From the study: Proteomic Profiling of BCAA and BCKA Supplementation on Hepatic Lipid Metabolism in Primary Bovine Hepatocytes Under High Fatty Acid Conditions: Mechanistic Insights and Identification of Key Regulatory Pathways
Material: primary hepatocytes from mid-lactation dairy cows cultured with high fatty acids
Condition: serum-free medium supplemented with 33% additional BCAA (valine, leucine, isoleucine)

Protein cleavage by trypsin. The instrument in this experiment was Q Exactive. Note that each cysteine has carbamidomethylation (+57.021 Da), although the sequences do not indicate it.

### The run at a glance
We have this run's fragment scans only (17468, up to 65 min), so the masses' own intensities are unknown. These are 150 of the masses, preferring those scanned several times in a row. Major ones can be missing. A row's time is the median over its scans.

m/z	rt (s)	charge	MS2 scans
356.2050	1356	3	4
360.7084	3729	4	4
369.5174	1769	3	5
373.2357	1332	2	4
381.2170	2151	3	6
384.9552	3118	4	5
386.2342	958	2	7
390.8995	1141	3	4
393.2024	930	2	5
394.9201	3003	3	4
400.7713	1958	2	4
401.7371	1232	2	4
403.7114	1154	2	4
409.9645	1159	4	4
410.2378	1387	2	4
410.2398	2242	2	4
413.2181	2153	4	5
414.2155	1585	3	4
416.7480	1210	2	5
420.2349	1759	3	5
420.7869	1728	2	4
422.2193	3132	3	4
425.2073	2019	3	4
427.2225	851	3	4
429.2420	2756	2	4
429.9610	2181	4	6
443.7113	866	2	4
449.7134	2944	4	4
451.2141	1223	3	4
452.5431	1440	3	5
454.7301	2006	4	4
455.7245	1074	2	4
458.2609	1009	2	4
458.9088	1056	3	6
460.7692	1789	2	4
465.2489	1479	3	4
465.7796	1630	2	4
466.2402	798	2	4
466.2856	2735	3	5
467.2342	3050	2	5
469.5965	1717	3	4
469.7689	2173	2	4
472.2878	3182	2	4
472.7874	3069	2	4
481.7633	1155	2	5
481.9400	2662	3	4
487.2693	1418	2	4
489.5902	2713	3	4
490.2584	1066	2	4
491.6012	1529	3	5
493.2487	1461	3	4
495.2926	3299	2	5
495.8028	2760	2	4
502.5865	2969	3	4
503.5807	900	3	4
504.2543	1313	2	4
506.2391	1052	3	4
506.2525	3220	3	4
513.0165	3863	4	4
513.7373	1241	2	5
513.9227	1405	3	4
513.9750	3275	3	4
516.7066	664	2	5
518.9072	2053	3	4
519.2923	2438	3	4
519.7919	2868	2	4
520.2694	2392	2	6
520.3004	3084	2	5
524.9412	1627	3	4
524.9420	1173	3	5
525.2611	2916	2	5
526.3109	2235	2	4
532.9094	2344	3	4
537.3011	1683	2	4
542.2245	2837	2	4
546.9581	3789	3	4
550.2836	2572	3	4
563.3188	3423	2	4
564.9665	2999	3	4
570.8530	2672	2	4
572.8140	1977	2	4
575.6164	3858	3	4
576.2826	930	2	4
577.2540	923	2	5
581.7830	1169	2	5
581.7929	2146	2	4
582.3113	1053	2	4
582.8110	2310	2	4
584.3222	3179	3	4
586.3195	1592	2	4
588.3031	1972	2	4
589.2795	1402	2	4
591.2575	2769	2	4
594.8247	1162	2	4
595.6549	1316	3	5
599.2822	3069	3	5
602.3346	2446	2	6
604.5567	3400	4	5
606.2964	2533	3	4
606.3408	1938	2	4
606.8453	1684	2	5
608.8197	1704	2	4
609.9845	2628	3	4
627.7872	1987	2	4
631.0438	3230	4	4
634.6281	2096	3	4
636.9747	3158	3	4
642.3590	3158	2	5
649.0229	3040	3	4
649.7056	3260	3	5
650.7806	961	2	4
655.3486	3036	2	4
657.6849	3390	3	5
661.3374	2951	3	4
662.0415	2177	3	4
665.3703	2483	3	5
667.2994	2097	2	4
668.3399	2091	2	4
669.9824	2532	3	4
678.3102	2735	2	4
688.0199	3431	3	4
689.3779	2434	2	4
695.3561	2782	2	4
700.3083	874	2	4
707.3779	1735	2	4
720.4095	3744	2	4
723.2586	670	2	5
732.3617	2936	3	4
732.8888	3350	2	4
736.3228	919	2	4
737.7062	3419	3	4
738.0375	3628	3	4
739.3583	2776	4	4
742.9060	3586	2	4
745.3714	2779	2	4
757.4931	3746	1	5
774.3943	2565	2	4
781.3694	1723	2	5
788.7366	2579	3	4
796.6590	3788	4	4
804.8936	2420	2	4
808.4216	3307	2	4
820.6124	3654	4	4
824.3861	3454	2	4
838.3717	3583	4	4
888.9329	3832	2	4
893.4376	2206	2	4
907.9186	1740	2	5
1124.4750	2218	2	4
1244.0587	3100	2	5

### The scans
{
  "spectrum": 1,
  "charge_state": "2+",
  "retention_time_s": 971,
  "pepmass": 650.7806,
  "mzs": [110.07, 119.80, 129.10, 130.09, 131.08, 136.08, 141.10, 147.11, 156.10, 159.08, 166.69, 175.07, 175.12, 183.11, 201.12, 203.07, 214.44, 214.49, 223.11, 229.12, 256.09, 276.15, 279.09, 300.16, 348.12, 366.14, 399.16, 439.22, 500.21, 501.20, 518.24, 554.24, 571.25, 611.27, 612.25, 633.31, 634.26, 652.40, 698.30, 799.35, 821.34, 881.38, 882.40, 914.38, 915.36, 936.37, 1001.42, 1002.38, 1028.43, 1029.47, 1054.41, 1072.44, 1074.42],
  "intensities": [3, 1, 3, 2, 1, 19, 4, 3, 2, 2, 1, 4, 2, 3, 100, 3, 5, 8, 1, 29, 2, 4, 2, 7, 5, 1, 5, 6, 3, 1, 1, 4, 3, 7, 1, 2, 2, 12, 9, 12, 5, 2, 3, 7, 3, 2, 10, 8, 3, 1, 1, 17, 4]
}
Interpretation: DIASDTSGDYEK (99%)
Protein: Annexin A1 (ANXA1, P46193)
Assigned peaks: 147.11 = y(1), 276.15 = y(2), 439.22 = y(3), 554.24 = y(4), 611.27 = y(5), 698.30 = y(6), 799.35 = y(7), 914.38 = y(8), 1001.42 = y(9), 1072.44 = y(10), 229.12 = b(2), 300.16 = b(3), 129.10 = y(1)-H2O, 130.09 = y(1)-NH3, 1054.41 = y(10)-H2O, 201.12 = a(2), 131.08 = int. AS-CO, 159.08 = int. AS, 175.07 = int. SD-CO, 203.07 = int. SD, 136.08 = Imm-Y

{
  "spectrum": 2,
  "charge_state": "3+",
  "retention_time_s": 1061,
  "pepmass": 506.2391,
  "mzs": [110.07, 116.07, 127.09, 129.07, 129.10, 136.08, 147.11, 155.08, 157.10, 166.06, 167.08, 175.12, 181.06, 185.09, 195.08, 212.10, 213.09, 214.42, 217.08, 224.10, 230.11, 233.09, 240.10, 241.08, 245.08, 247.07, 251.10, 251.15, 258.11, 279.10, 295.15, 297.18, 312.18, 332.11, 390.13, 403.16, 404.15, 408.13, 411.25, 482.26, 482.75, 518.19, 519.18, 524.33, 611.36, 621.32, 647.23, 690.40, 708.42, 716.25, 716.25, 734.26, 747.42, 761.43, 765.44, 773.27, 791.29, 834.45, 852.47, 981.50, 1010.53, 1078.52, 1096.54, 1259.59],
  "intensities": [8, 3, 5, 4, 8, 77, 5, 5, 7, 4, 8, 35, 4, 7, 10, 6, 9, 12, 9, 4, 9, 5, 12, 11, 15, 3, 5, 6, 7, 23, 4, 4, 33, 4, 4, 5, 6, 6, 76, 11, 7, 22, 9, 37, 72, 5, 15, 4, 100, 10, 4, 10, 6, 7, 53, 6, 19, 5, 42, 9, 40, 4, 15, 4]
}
Interpretation: QEYDESGPSIVHR (99%)
Protein: Actin, cytoplasmic 2 (ACTG1, P63258) (or a close relative)
Assigned peaks: 175.12 = y(1), 312.18 = y(2), 411.25 = y(3), 524.33 = y(4), 611.36 = y(5), 708.42 = y(6), 765.44 = y(7), 852.47 = y(8), 981.50 = y(9), 1096.54 = y(10), 1259.59 = y(11), 258.11 = b(2), 295.15 = y(2)-NH3, 297.18 = y(5)-H2O^2, 747.42 = y(7)-H2O, 834.45 = y(8)-H2O, 482.26 = y(9)-H2O^2, 1078.52 = y(10)-H2O, 240.10 = b(2)-H2O, 241.08 = b(2)-NH3, 403.16 = b(3)-H2O, 404.15 = b(3)-NH3, 518.19 = b(4)-H2O, 519.18 = b(4)-NH3, 647.23 = b(5)-H2O, 734.26 = b(6)-H2O, 791.29 = b(7)-H2O, 230.11 = a(2), 127.09 = int. GP-CO, 155.08 = int. GP, 157.10 = int. PS-CO, 167.08 = int. PS-H2O, 185.09 = int. PS, 217.08 = int. ES, 245.08 = int. DE, 251.10 = int. YD-CO, 279.10 = int. YD, 332.11 = int. DES, 110.07 = Imm-H, 136.08 = Imm-Y

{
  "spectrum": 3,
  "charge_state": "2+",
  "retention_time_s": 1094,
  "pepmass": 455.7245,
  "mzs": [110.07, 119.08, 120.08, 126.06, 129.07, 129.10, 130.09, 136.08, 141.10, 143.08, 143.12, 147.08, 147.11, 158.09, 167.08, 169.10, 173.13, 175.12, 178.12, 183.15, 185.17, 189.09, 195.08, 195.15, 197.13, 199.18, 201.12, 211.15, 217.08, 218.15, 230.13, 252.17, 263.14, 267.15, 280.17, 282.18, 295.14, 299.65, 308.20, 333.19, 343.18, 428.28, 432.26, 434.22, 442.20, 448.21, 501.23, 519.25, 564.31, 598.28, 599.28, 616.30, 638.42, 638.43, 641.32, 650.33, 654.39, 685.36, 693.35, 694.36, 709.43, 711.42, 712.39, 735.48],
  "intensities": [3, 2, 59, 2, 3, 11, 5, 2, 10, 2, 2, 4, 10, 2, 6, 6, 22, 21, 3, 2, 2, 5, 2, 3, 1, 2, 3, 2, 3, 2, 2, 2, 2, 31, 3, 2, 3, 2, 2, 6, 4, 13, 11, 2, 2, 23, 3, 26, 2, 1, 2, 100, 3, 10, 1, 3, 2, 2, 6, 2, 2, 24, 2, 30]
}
Interpretation: FFPASADR (98%)
Protein: Protein disulfide-isomerase (P4HB, P05307)
Assigned peaks: 175.12 = y(1), 448.21 = y(4), 519.25 = y(5), 616.30 = y(6), 295.14 = b(2), 158.09 = y(1)-NH3, 599.28 = y(6)-NH3, 299.65 = y(6)-H2O^2, 267.15 = a(2), 141.10 = int. PA-CO, 169.10 = int. PA, 120.08 = Imm-F

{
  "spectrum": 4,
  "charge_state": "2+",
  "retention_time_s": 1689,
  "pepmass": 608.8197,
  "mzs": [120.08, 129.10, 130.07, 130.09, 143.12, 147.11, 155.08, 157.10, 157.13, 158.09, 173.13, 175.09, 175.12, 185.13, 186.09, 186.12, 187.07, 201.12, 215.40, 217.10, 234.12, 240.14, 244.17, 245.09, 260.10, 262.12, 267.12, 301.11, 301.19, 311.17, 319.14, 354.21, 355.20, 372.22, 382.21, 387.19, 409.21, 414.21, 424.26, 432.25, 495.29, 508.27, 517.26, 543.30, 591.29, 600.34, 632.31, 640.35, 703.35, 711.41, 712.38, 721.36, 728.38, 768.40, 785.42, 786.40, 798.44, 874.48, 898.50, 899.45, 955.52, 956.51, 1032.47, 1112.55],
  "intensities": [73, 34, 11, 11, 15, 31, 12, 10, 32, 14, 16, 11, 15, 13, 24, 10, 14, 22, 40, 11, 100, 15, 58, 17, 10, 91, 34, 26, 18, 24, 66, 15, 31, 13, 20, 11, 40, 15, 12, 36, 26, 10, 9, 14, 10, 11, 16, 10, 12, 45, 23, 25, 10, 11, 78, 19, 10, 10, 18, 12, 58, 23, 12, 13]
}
Interpretation: NFGIGQDIQPK (99%)
Protein: Large ribosomal subunit protein eL8 (RPL7A, Q2TBQ5)
Assigned peaks: 147.11 = y(1), 244.17 = y(2), 372.22 = y(3), 600.34 = y(5), 728.38 = y(6), 785.42 = y(7), 898.50 = y(8), 955.52 = y(9), 262.12 = b(2), 319.14 = b(3), 129.10 = y(1)-H2O, 130.09 = y(1)-NH3, 354.21 = y(3)-H2O, 355.20 = y(3)-NH3, 768.40 = y(7)-NH3, 245.09 = b(2)-NH3, 234.12 = a(2), 158.09 = int. GQ-CO, 186.09 = int. GQ, 301.11 = int. GQD, 120.08 = Imm-F

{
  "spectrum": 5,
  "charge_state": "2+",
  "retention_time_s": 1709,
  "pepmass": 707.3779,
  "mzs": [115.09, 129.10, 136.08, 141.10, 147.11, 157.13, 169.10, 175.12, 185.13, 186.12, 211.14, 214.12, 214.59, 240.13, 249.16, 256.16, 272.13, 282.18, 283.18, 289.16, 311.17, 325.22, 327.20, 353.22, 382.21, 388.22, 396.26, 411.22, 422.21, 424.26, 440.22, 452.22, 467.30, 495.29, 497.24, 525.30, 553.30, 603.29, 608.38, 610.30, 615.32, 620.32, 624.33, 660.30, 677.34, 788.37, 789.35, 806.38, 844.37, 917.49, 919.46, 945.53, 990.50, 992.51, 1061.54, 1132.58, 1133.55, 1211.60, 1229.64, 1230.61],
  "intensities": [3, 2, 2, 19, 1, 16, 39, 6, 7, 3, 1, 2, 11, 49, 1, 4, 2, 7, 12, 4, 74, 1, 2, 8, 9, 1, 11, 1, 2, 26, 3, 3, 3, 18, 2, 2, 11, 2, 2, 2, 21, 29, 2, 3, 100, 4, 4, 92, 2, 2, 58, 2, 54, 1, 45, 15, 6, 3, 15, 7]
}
Interpretation: ALPAAAIEGPAYNR (99%)
Protein: Heat shock protein beta-1 (HSPB1, Q3T149)
Assigned peaks: 175.12 = y(1), 289.16 = y(2), 452.22 = y(3), 620.32 = y(5), 677.34 = y(6), 806.38 = y(7), 919.46 = y(8), 990.50 = y(9), 1061.54 = y(10), 1132.58 = y(11), 1229.64 = y(12), 615.32 = y(12)^2, 185.13 = b(2), 282.18 = b(3), 353.22 = b(4), 424.26 = b(5), 495.29 = b(6), 608.38 = b(7), 272.13 = y(2)-NH3, 603.29 = y(5)-NH3, 660.30 = y(6)-NH3, 788.37 = y(7)-H2O, 789.35 = y(7)-NH3, 1211.60 = y(12)-H2O, 157.13 = a(2), 396.26 = a(5), 467.30 = a(6), 141.10 = int. PA-CO, 169.10 = int. PA, 211.14 = int. LP, 214.12 = int. AAA, 240.13 = int. PAA, 256.16 = int. AAI, 311.17 = int. PAAA, 327.20 = int. AAAI, 553.30 = int. PAAAIE, 136.08 = Imm-Y

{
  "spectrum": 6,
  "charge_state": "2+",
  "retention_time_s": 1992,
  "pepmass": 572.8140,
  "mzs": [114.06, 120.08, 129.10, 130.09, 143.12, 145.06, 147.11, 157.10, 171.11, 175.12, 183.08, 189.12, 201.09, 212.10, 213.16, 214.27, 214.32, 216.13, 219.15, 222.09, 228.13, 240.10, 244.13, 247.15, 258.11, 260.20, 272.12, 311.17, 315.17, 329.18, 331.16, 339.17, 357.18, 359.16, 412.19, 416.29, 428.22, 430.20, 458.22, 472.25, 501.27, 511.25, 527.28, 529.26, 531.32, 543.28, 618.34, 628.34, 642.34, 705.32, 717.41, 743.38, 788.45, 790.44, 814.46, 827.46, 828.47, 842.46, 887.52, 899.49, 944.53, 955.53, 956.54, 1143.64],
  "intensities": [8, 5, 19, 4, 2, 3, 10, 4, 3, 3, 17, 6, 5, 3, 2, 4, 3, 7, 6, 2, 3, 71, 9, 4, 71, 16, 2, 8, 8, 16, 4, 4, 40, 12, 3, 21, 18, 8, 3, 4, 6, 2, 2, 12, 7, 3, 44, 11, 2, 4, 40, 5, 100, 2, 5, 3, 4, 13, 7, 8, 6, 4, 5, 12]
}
Interpretation: (ac)-ASGVAVSDGVIK (99%)
Protein: Cofilin-1 (CFL1, Q5E9F7)
Assigned peaks: 147.11 = y(1), 260.20 = y(2), 416.29 = y(4), 531.32 = y(5), 618.34 = y(6), 717.41 = y(7), 788.45 = y(8), 887.52 = y(9), 114.06 = b(1), 201.09 = b(2), 258.11 = b(3), 357.18 = b(4), 428.22 = b(5), 527.28 = b(6), 129.10 = y(1)-H2O, 130.09 = y(1)-NH3, 183.08 = b(2)-H2O, 240.10 = b(3)-H2O, 339.17 = b(4)-H2O, 329.18 = a(4), 143.12 = int. VA-CO, 145.06 = int. SG, 157.10 = int. GV, 171.11 = int. VA, 213.16 = int. VI, 228.13 = int. GVA, 244.13 = int. SGV, 272.12 = int. DGV, 315.17 = int. SGVA, 359.16 = int. VSDG

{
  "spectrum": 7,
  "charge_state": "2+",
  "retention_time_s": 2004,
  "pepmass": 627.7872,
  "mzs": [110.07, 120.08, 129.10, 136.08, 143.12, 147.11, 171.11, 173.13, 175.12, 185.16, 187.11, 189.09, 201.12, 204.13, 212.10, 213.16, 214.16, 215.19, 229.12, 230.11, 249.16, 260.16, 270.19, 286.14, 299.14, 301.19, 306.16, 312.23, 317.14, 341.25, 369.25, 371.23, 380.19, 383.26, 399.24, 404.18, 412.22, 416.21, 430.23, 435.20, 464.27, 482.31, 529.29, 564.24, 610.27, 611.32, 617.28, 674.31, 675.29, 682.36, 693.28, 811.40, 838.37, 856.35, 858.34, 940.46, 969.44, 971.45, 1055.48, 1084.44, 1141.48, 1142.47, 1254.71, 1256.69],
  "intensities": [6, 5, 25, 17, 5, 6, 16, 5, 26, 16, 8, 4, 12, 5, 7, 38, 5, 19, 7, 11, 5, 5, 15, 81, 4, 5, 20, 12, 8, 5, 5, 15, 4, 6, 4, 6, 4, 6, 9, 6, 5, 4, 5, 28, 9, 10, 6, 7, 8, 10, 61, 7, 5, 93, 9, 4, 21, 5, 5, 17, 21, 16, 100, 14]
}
Interpretation: LGDLYEEEMR (99%)
Protein: Vimentin (VIM, P48616)
Assigned peaks: 175.12 = y(1), 306.16 = y(2), 435.20 = y(3), 564.24 = y(4), 693.28 = y(5), 856.35 = y(6), 969.44 = y(7), 1084.44 = y(8), 1141.48 = y(9), 171.11 = b(2), 286.14 = b(3), 143.12 = a(2), 201.12 = int. DL-CO, 229.12 = int. DL, 136.08 = Imm-Y

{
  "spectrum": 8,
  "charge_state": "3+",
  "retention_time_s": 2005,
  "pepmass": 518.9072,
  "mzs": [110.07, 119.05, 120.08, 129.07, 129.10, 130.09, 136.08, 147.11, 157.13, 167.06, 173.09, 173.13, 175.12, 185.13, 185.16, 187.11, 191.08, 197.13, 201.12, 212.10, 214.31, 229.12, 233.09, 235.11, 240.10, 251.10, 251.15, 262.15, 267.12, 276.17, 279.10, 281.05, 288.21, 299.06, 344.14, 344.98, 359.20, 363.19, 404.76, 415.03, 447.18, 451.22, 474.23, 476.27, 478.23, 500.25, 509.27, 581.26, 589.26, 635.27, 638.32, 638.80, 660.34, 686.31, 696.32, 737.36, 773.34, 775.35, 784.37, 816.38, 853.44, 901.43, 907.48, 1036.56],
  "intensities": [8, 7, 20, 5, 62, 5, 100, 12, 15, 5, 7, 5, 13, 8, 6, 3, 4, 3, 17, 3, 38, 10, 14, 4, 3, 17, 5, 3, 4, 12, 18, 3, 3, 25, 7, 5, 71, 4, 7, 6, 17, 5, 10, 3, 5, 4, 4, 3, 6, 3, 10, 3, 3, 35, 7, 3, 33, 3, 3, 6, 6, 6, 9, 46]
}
Interpretation: YDLDFKSPDDPSR (99%)
Protein: Alpha-enolase (ENO1, Q9XSJ4)
Assigned peaks: 175.12 = y(1), 262.15 = y(2), 359.20 = y(3), 474.23 = y(4), 589.26 = y(5), 686.31 = y(6), 773.34 = y(7), 901.43 = y(8), 451.22 = y(8)^2, 638.80 = y(11)^2, 696.32 = y(12)^2, 279.10 = b(2), 251.10 = a(2), 201.12 = int. DL-CO, 229.12 = int. DL, 276.17 = int. FK, 344.14 = int. DLD, 478.23 = int. DFKS, 120.08 = Imm-F, 136.08 = Imm-Y

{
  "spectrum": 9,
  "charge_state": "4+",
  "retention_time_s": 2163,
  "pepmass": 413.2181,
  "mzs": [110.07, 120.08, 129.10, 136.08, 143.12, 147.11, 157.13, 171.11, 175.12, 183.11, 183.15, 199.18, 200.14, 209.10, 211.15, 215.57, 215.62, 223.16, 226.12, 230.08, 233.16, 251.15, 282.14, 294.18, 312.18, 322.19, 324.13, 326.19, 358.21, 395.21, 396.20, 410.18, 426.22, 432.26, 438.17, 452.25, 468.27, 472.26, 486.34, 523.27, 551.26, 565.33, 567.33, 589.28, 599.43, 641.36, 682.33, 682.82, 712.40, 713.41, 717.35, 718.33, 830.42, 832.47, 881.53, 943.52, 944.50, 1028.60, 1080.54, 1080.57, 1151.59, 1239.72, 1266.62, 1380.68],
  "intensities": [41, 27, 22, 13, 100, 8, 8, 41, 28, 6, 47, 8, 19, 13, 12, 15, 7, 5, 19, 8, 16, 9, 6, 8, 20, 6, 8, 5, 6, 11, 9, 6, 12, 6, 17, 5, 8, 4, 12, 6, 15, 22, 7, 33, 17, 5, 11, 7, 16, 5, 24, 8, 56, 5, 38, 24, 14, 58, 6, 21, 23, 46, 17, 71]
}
Interpretation: VAVNDAHLLQYNHR (99%)
Protein: Galectin (LGALS3, A6QLZ0)
Assigned peaks: 175.12 = y(1), 312.18 = y(2), 426.22 = y(3), 589.28 = y(4), 717.35 = y(5), 830.42 = y(6), 943.52 = y(7), 472.26 = y(7)^2, 1080.57 = y(8), 1151.59 = y(9), 1266.62 = y(10), 1380.68 = y(11), 171.11 = b(2), 682.33 = y(11)-NH3^2, 143.12 = a(2), 209.10 = int. AH, 223.16 = int. HL-CO, 230.08 = int. ND, 251.15 = int. HL, 324.13 = int. DAH, 438.17 = int. NDAH, 110.07 = Imm-H, 136.08 = Imm-Y

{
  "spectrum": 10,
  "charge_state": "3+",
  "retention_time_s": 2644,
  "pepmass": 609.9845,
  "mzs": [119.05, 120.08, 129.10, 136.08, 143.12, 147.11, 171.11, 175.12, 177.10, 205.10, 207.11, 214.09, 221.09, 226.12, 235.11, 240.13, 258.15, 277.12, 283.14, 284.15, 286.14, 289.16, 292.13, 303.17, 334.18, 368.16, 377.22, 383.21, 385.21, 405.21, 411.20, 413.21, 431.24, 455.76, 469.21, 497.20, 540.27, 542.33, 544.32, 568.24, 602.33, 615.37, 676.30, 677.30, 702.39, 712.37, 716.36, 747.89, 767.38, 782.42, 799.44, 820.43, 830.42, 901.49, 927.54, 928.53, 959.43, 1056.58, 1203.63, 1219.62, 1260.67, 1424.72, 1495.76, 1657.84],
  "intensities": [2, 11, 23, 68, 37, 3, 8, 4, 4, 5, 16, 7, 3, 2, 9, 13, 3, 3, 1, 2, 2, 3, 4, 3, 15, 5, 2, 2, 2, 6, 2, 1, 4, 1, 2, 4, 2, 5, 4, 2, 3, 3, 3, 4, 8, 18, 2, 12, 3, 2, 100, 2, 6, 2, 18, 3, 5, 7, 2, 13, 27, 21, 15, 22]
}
Interpretation: GIYAYGFEKPSAIQQR (99%)
Protein: Eukaryotic initiation factor 4A-I (EIF4A1, Q3SZ54) (or a close relative)
Assigned peaks: 175.12 = y(1), 303.17 = y(2), 431.24 = y(3), 544.32 = y(4), 615.37 = y(5), 702.39 = y(6), 799.44 = y(7), 927.54 = y(8), 1056.58 = y(9), 1203.63 = y(10), 602.33 = y(10)^2, 1260.67 = y(11), 712.37 = y(12)^2, 747.89 = y(13)^2, 1657.84 = y(14), 171.11 = b(2), 334.18 = b(3), 405.21 = b(4), 782.42 = y(7)-NH3, 455.76 = y(8)-NH3^2, 820.43 = y(14)-H2O^2, 143.12 = a(2), 377.22 = a(4), 177.10 = int. GF-CO, 205.10 = int. GF, 207.11 = int. YA-CO, 221.09 = int. YG, 235.11 = int. YA, 240.13 = int. EK-H2O, 258.15 = int. EK, 292.13 = int. AYG, 368.16 = int. YGF, 120.08 = Imm-F, 136.08 = Imm-Y

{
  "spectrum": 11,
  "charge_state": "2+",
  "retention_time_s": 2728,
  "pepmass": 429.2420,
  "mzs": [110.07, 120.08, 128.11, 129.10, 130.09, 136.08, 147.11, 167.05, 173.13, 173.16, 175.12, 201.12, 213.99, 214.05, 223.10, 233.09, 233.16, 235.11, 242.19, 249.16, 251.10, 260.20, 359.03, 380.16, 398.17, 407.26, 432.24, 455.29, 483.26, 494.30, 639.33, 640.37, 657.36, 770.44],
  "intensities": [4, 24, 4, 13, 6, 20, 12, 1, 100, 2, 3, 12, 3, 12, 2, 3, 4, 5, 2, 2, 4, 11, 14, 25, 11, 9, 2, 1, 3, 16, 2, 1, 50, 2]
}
Interpretation: SLYSFIK (99%)
Protein: Annexin A4 (ANXA4, P13214)
Assigned peaks: 147.11 = y(1), 260.20 = y(2), 407.26 = y(3), 494.30 = y(4), 657.36 = y(5), 770.44 = y(6), 201.12 = b(2), 129.10 = y(1)-H2O, 130.09 = y(1)-NH3, 242.19 = y(2)-H2O, 173.13 = a(2), 235.11 = int. SF, 251.10 = int. YS, 120.08 = Imm-F, 136.08 = Imm-Y

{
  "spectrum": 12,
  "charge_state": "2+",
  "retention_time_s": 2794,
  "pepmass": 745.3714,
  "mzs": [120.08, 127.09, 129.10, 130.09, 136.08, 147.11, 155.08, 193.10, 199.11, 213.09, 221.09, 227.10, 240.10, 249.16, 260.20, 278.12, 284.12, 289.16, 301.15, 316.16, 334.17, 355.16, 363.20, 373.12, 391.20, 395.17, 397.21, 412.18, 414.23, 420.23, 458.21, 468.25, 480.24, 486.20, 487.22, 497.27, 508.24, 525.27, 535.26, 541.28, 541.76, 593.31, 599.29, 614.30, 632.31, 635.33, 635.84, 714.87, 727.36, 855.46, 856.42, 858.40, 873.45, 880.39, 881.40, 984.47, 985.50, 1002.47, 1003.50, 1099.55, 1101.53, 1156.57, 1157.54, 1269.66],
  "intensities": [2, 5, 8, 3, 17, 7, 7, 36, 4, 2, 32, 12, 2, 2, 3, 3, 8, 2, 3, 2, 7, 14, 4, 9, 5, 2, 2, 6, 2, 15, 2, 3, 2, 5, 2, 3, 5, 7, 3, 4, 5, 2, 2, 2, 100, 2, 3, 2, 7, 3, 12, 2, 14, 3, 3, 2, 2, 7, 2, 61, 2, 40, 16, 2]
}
Interpretation: GYLGPEQLPDCLK (99%)
Protein: Malate dehydrogenase, mitochondrial (MDH2, Q32LG3)
Assigned peaks: 147.11 = y(1), 260.20 = y(2), 420.23 = y(3), 535.26 = y(4), 632.31 = y(5), 873.45 = y(7), 1099.55 = y(9), 1156.57 = y(10), 1269.66 = y(11), 635.33 = y(11)^2, 221.09 = b(2), 334.17 = b(3), 391.20 = b(4), 129.10 = y(1)-H2O, 130.09 = y(1)-NH3, 614.30 = y(5)-H2O, 856.42 = y(7)-NH3, 984.47 = y(8)-H2O, 541.28 = y(9)-H2O^2, 541.76 = y(9)-NH3^2, 316.16 = b(3)-H2O, 599.29 = b(6)-H2O, 193.10 = a(2), 363.20 = a(4), 127.09 = int. GP-CO, 155.08 = int. GP, 199.11 = int. PE-CO, 213.09 = int. PD, 227.10 = int. PE, 355.16 = int. PEQ, 373.12 = int. PDC, 397.21 = int. LGPE, 412.18 = int. GPEQ, 468.25 = int. PEQL, 486.20 = int. LPDC, 136.08 = Imm-Y

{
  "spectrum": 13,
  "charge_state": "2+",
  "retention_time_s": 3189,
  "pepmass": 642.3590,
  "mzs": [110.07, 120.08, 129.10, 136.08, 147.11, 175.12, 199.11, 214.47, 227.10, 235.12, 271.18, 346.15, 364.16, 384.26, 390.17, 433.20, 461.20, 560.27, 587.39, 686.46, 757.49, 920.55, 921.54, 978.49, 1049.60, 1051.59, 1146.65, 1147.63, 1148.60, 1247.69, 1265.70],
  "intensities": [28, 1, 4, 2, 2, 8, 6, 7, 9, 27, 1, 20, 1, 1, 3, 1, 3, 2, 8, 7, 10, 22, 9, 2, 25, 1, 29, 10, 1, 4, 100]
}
Interpretation: HPEYAVSVLLR (99%)
Protein: Albumin (ALB, P02769)
Assigned peaks: 175.12 = y(1), 587.39 = y(5), 686.46 = y(6), 757.49 = y(7), 920.55 = y(8), 1049.60 = y(9), 1146.65 = y(10), 235.12 = b(2), 364.16 = b(3), 271.18 = y(2)-NH3, 384.26 = y(3)-NH3, 346.15 = b(3)-H2O, 199.11 = int. PE-CO, 227.10 = int. PE, 390.17 = int. PEY, 110.07 = Imm-H, 136.08 = Imm-Y

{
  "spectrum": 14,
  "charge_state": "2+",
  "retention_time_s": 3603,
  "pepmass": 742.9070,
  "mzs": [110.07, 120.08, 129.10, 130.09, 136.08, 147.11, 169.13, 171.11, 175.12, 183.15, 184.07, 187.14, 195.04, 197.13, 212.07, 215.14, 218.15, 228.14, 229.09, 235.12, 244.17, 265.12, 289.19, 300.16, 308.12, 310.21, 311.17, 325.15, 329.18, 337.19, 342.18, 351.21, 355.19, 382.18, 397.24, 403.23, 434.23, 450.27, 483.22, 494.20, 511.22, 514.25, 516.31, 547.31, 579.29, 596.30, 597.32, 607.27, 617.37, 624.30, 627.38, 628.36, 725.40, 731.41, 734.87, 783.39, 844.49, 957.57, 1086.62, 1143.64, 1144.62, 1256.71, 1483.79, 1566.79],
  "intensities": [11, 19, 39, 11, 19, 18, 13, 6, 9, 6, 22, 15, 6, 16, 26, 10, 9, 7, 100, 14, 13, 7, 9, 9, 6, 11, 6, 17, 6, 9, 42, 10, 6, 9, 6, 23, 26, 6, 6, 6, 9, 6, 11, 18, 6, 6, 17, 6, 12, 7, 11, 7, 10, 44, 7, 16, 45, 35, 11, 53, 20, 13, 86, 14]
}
Interpretation: NNLGELINTLNAAK (99%)
Protein: Triosephosphate isomerase (TPI1, Q5E956)
Assigned peaks: 147.11 = y(1), 218.15 = y(2), 289.19 = y(3), 403.23 = y(4), 516.31 = y(5), 617.37 = y(6), 731.41 = y(7), 844.49 = y(8), 957.57 = y(9), 1086.62 = y(10), 1143.64 = y(11), 1256.71 = y(12), 229.09 = b(2), 342.18 = b(3), 129.10 = y(1)-H2O, 130.09 = y(1)-NH3, 212.07 = b(2)-NH3, 325.15 = b(3)-NH3, 382.18 = b(4)-NH3, 511.22 = b(5)-NH3, 624.30 = b(6)-NH3, 171.11 = int. LG, 228.14 = int. NL, 300.16 = int. LGE, 311.17 = int. INT-H2O, 329.18 = int. INT

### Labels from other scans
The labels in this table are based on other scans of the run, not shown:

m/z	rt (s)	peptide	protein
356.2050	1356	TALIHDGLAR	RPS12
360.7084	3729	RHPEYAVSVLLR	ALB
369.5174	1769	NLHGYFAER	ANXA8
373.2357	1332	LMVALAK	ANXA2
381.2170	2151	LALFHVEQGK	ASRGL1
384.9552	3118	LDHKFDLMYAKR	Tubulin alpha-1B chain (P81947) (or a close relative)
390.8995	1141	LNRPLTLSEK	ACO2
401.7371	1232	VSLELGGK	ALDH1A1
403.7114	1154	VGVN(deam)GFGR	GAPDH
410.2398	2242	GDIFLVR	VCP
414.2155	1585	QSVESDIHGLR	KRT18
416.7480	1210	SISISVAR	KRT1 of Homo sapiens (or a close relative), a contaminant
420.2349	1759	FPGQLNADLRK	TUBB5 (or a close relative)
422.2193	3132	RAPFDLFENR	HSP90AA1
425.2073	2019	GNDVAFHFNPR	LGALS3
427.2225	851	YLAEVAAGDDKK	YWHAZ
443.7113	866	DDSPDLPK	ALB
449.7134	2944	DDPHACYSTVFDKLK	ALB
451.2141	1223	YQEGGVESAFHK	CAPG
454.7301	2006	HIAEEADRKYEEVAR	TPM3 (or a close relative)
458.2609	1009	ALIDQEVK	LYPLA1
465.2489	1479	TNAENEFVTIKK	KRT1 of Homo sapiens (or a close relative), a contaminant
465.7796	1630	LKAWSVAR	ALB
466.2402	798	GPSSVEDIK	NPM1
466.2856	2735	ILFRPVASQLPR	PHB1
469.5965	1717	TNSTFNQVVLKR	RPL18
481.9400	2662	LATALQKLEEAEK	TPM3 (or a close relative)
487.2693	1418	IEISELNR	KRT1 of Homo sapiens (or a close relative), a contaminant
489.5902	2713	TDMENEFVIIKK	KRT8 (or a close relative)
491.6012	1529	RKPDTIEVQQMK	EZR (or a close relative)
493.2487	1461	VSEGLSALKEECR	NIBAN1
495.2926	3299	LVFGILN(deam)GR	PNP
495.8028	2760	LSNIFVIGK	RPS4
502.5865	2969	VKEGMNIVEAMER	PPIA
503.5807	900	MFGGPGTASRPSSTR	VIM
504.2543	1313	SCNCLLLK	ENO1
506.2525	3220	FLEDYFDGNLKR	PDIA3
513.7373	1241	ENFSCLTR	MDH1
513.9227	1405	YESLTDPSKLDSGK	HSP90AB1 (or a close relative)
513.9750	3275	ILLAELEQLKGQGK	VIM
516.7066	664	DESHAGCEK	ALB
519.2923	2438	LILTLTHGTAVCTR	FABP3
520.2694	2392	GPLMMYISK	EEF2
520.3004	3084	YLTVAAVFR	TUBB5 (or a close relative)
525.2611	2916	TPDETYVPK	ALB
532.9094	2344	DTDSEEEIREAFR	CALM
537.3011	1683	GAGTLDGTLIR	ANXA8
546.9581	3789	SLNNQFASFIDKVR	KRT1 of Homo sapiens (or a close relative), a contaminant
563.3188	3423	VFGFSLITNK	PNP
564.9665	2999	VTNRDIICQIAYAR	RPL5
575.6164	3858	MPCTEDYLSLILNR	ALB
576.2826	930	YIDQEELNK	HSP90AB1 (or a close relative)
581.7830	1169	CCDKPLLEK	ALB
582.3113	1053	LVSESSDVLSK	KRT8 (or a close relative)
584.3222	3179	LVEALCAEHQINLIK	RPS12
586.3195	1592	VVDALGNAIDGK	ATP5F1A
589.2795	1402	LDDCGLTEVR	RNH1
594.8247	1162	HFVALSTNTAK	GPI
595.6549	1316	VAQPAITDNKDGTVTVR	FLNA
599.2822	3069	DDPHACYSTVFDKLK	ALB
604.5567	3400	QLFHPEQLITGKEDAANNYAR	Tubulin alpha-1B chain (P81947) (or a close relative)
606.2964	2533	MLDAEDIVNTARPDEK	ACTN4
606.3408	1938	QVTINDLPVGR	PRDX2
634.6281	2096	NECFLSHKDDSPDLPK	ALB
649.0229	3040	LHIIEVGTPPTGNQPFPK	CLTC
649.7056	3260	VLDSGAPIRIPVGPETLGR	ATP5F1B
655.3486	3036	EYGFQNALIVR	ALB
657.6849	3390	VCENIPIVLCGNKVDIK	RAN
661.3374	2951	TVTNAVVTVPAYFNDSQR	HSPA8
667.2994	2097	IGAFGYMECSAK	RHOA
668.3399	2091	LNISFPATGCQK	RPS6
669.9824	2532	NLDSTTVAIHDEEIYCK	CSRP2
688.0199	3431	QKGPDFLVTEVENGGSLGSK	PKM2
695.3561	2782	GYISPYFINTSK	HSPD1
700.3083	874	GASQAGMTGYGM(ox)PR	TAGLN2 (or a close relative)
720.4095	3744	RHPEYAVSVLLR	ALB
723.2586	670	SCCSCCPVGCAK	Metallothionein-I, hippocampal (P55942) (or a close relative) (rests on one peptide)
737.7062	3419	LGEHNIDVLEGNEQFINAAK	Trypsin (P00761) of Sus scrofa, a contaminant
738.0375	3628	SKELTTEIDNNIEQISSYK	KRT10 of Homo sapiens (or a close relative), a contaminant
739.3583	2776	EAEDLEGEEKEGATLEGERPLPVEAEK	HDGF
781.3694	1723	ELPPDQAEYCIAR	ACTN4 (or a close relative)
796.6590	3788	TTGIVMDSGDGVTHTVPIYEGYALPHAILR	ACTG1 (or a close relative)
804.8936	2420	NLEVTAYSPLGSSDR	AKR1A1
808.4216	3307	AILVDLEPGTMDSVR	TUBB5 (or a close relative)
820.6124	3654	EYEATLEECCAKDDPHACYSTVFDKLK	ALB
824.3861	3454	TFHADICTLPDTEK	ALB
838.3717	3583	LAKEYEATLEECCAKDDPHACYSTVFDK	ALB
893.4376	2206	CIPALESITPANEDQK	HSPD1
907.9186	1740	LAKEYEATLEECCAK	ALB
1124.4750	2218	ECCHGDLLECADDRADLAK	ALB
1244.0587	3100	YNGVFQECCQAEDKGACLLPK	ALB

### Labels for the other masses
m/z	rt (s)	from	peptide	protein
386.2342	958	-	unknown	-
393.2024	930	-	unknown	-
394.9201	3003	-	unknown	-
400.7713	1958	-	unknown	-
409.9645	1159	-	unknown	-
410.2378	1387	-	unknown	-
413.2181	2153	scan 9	VAVNDAHLLQYNHR	LGALS3
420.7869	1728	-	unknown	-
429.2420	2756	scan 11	SLYSFIK	ANXA4
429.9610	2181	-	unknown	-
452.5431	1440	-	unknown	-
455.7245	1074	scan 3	FFPASADR	P4HB
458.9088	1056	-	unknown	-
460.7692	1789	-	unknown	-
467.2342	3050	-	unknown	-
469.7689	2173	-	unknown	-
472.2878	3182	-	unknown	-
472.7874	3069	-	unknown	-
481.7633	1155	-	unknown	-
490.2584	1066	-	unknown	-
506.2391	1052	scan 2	QEYDESGPSIVHR	ACTG1 (or a close relative)
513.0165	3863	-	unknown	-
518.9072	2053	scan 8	YDLDFKSPDDPSR	ENO1
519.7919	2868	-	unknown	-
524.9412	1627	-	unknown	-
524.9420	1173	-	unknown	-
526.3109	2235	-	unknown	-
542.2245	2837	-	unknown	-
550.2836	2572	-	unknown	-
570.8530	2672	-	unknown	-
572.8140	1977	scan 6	(ac)-ASGVAVSDGVIK	CFL1
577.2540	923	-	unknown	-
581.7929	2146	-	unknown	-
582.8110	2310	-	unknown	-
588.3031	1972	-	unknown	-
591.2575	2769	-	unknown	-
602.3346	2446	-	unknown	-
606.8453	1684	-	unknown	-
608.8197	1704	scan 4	NFGIGQDIQPK	RPL7A
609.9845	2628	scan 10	GIYAYGFEKPSAIQQR	EIF4A1 (or a close relative)
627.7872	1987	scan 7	LGDLYEEEMR	VIM
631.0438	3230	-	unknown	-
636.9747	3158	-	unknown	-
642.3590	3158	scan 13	HPEYAVSVLLR	ALB
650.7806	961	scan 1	DIASDTSGDYEK	ANXA1
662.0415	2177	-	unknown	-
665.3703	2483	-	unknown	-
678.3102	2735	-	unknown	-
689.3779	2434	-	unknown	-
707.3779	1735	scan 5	ALPAAAIEGPAYNR	HSPB1
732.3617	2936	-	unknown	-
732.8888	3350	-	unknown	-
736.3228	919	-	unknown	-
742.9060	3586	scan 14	NNLGELINTLNAAK	TPI1
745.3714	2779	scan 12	GYLGPEQLPDCLK	MDH2
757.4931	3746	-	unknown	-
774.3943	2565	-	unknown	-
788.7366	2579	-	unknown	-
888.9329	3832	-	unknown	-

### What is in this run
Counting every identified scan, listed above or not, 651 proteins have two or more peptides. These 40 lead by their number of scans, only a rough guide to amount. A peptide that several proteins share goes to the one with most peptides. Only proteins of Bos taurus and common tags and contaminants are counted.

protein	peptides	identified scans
Albumin (ALB, P02769)	156	1657
Actin, cytoplasmic 2 (ACTG1, P63258)	33	213
Tubulin beta-5 chain (TUBB5, Q2KJD0)	28	131
Annexin A2 (ANXA2, P04272)	27	113
Vimentin (VIM, P48616)	41	111
Pyruvate kinase (PKM2, Q3ZC87)	33	111
Filamin A (FLNA, F1N169)	55	106
Heat shock cognate 71 kDa protein (HSPA8, P19120)	28	106
Endoplasmic reticulum chaperone BiP (HSPA5, Q0VCX2)	30	105
Heat shock protein HSP 90-beta (HSP90AB1, Q76LV1)	34	98
Glyceraldehyde-3-phosphate dehydrogenase (GAPDH, P10096)	20	91
Keratin, type II cytoskeletal 8 (KRT8, P05786)	30	90
Keratin, type II cytoskeletal 1 (KRT1, P04264, Homo sapiens), a common contaminant	30	90
Tubulin alpha-1B chain (P81947) (or a close relative)	21	86
Alpha-enolase (ENO1, Q9XSJ4)	25	81
Elongation factor 1-alpha 1 (EEF1A1, P68103)	17	81
Elongation factor 2 (EEF2, Q3SYU2)	31	76
Alpha-actinin-4 (ACTN4, A5D7D1)	25	71
Keratin, type I cytoskeletal 10 (KRT10, P13645, Homo sapiens), a common contaminant	21	69
60 kDa heat shock protein, mitochondrial (HSPD1, P31081)	28	67
KRT18 protein (KRT18, A6H7D3)	21	65
ATP synthase F(1) complex catalytic subunit beta, mitochondrial (ATP5F1B, P00829)	20	65
ATP synthase F(1) complex subunit alpha, mitochondrial (ATP5F1A, P19483)	22	63
Annexin A1 (ANXA1, P46193)	19	59
Malate dehydrogenase, mitochondrial (MDH2, Q32LG3)	20	54
Prelamin-A/C (LMNA, A0AAA9SIS5)	27	53
Peptidyl-prolyl cis-trans isomerase A (PPIA, P62935)	13	53
Transitional endoplasmic reticulum ATPase (VCP, Q3ZBT1)	27	51
Isoform 2 of Tropomyosin alpha-3 chain (TPM3, Q5KR47-2) (or a close relative)	20	51
Trypsin (P00761, Sus scrofa), a common contaminant	8	51
Stress-70 protein, mitochondrial (HSPA9, Q3ZCH0)	23	50
Phosphoglycerate kinase 1 (PGK1, Q3T0P6)	21	50
Heat shock protein HSP 90-alpha (HSP90AA1, Q76LV2)	18	49
Purine nucleoside phosphorylase (PNP, P55859)	15	48
Protein disulfide-isomerase (P4HB, P05307)	19	46
Annexin A8 (ANXA8, Q95L54)	18	46
D-3-phosphoglycerate dehydrogenase (PHGDH, Q5EAD2)	21	45
Protein disulfide-isomerase A3 (PDIA3, P38657)	18	44
Endoplasmin (HSP90B1, Q95M18)	19	41
Keratin, type I cytoskeletal 9 (KRT9, P35527, Homo sapiens), a common contaminant	12	41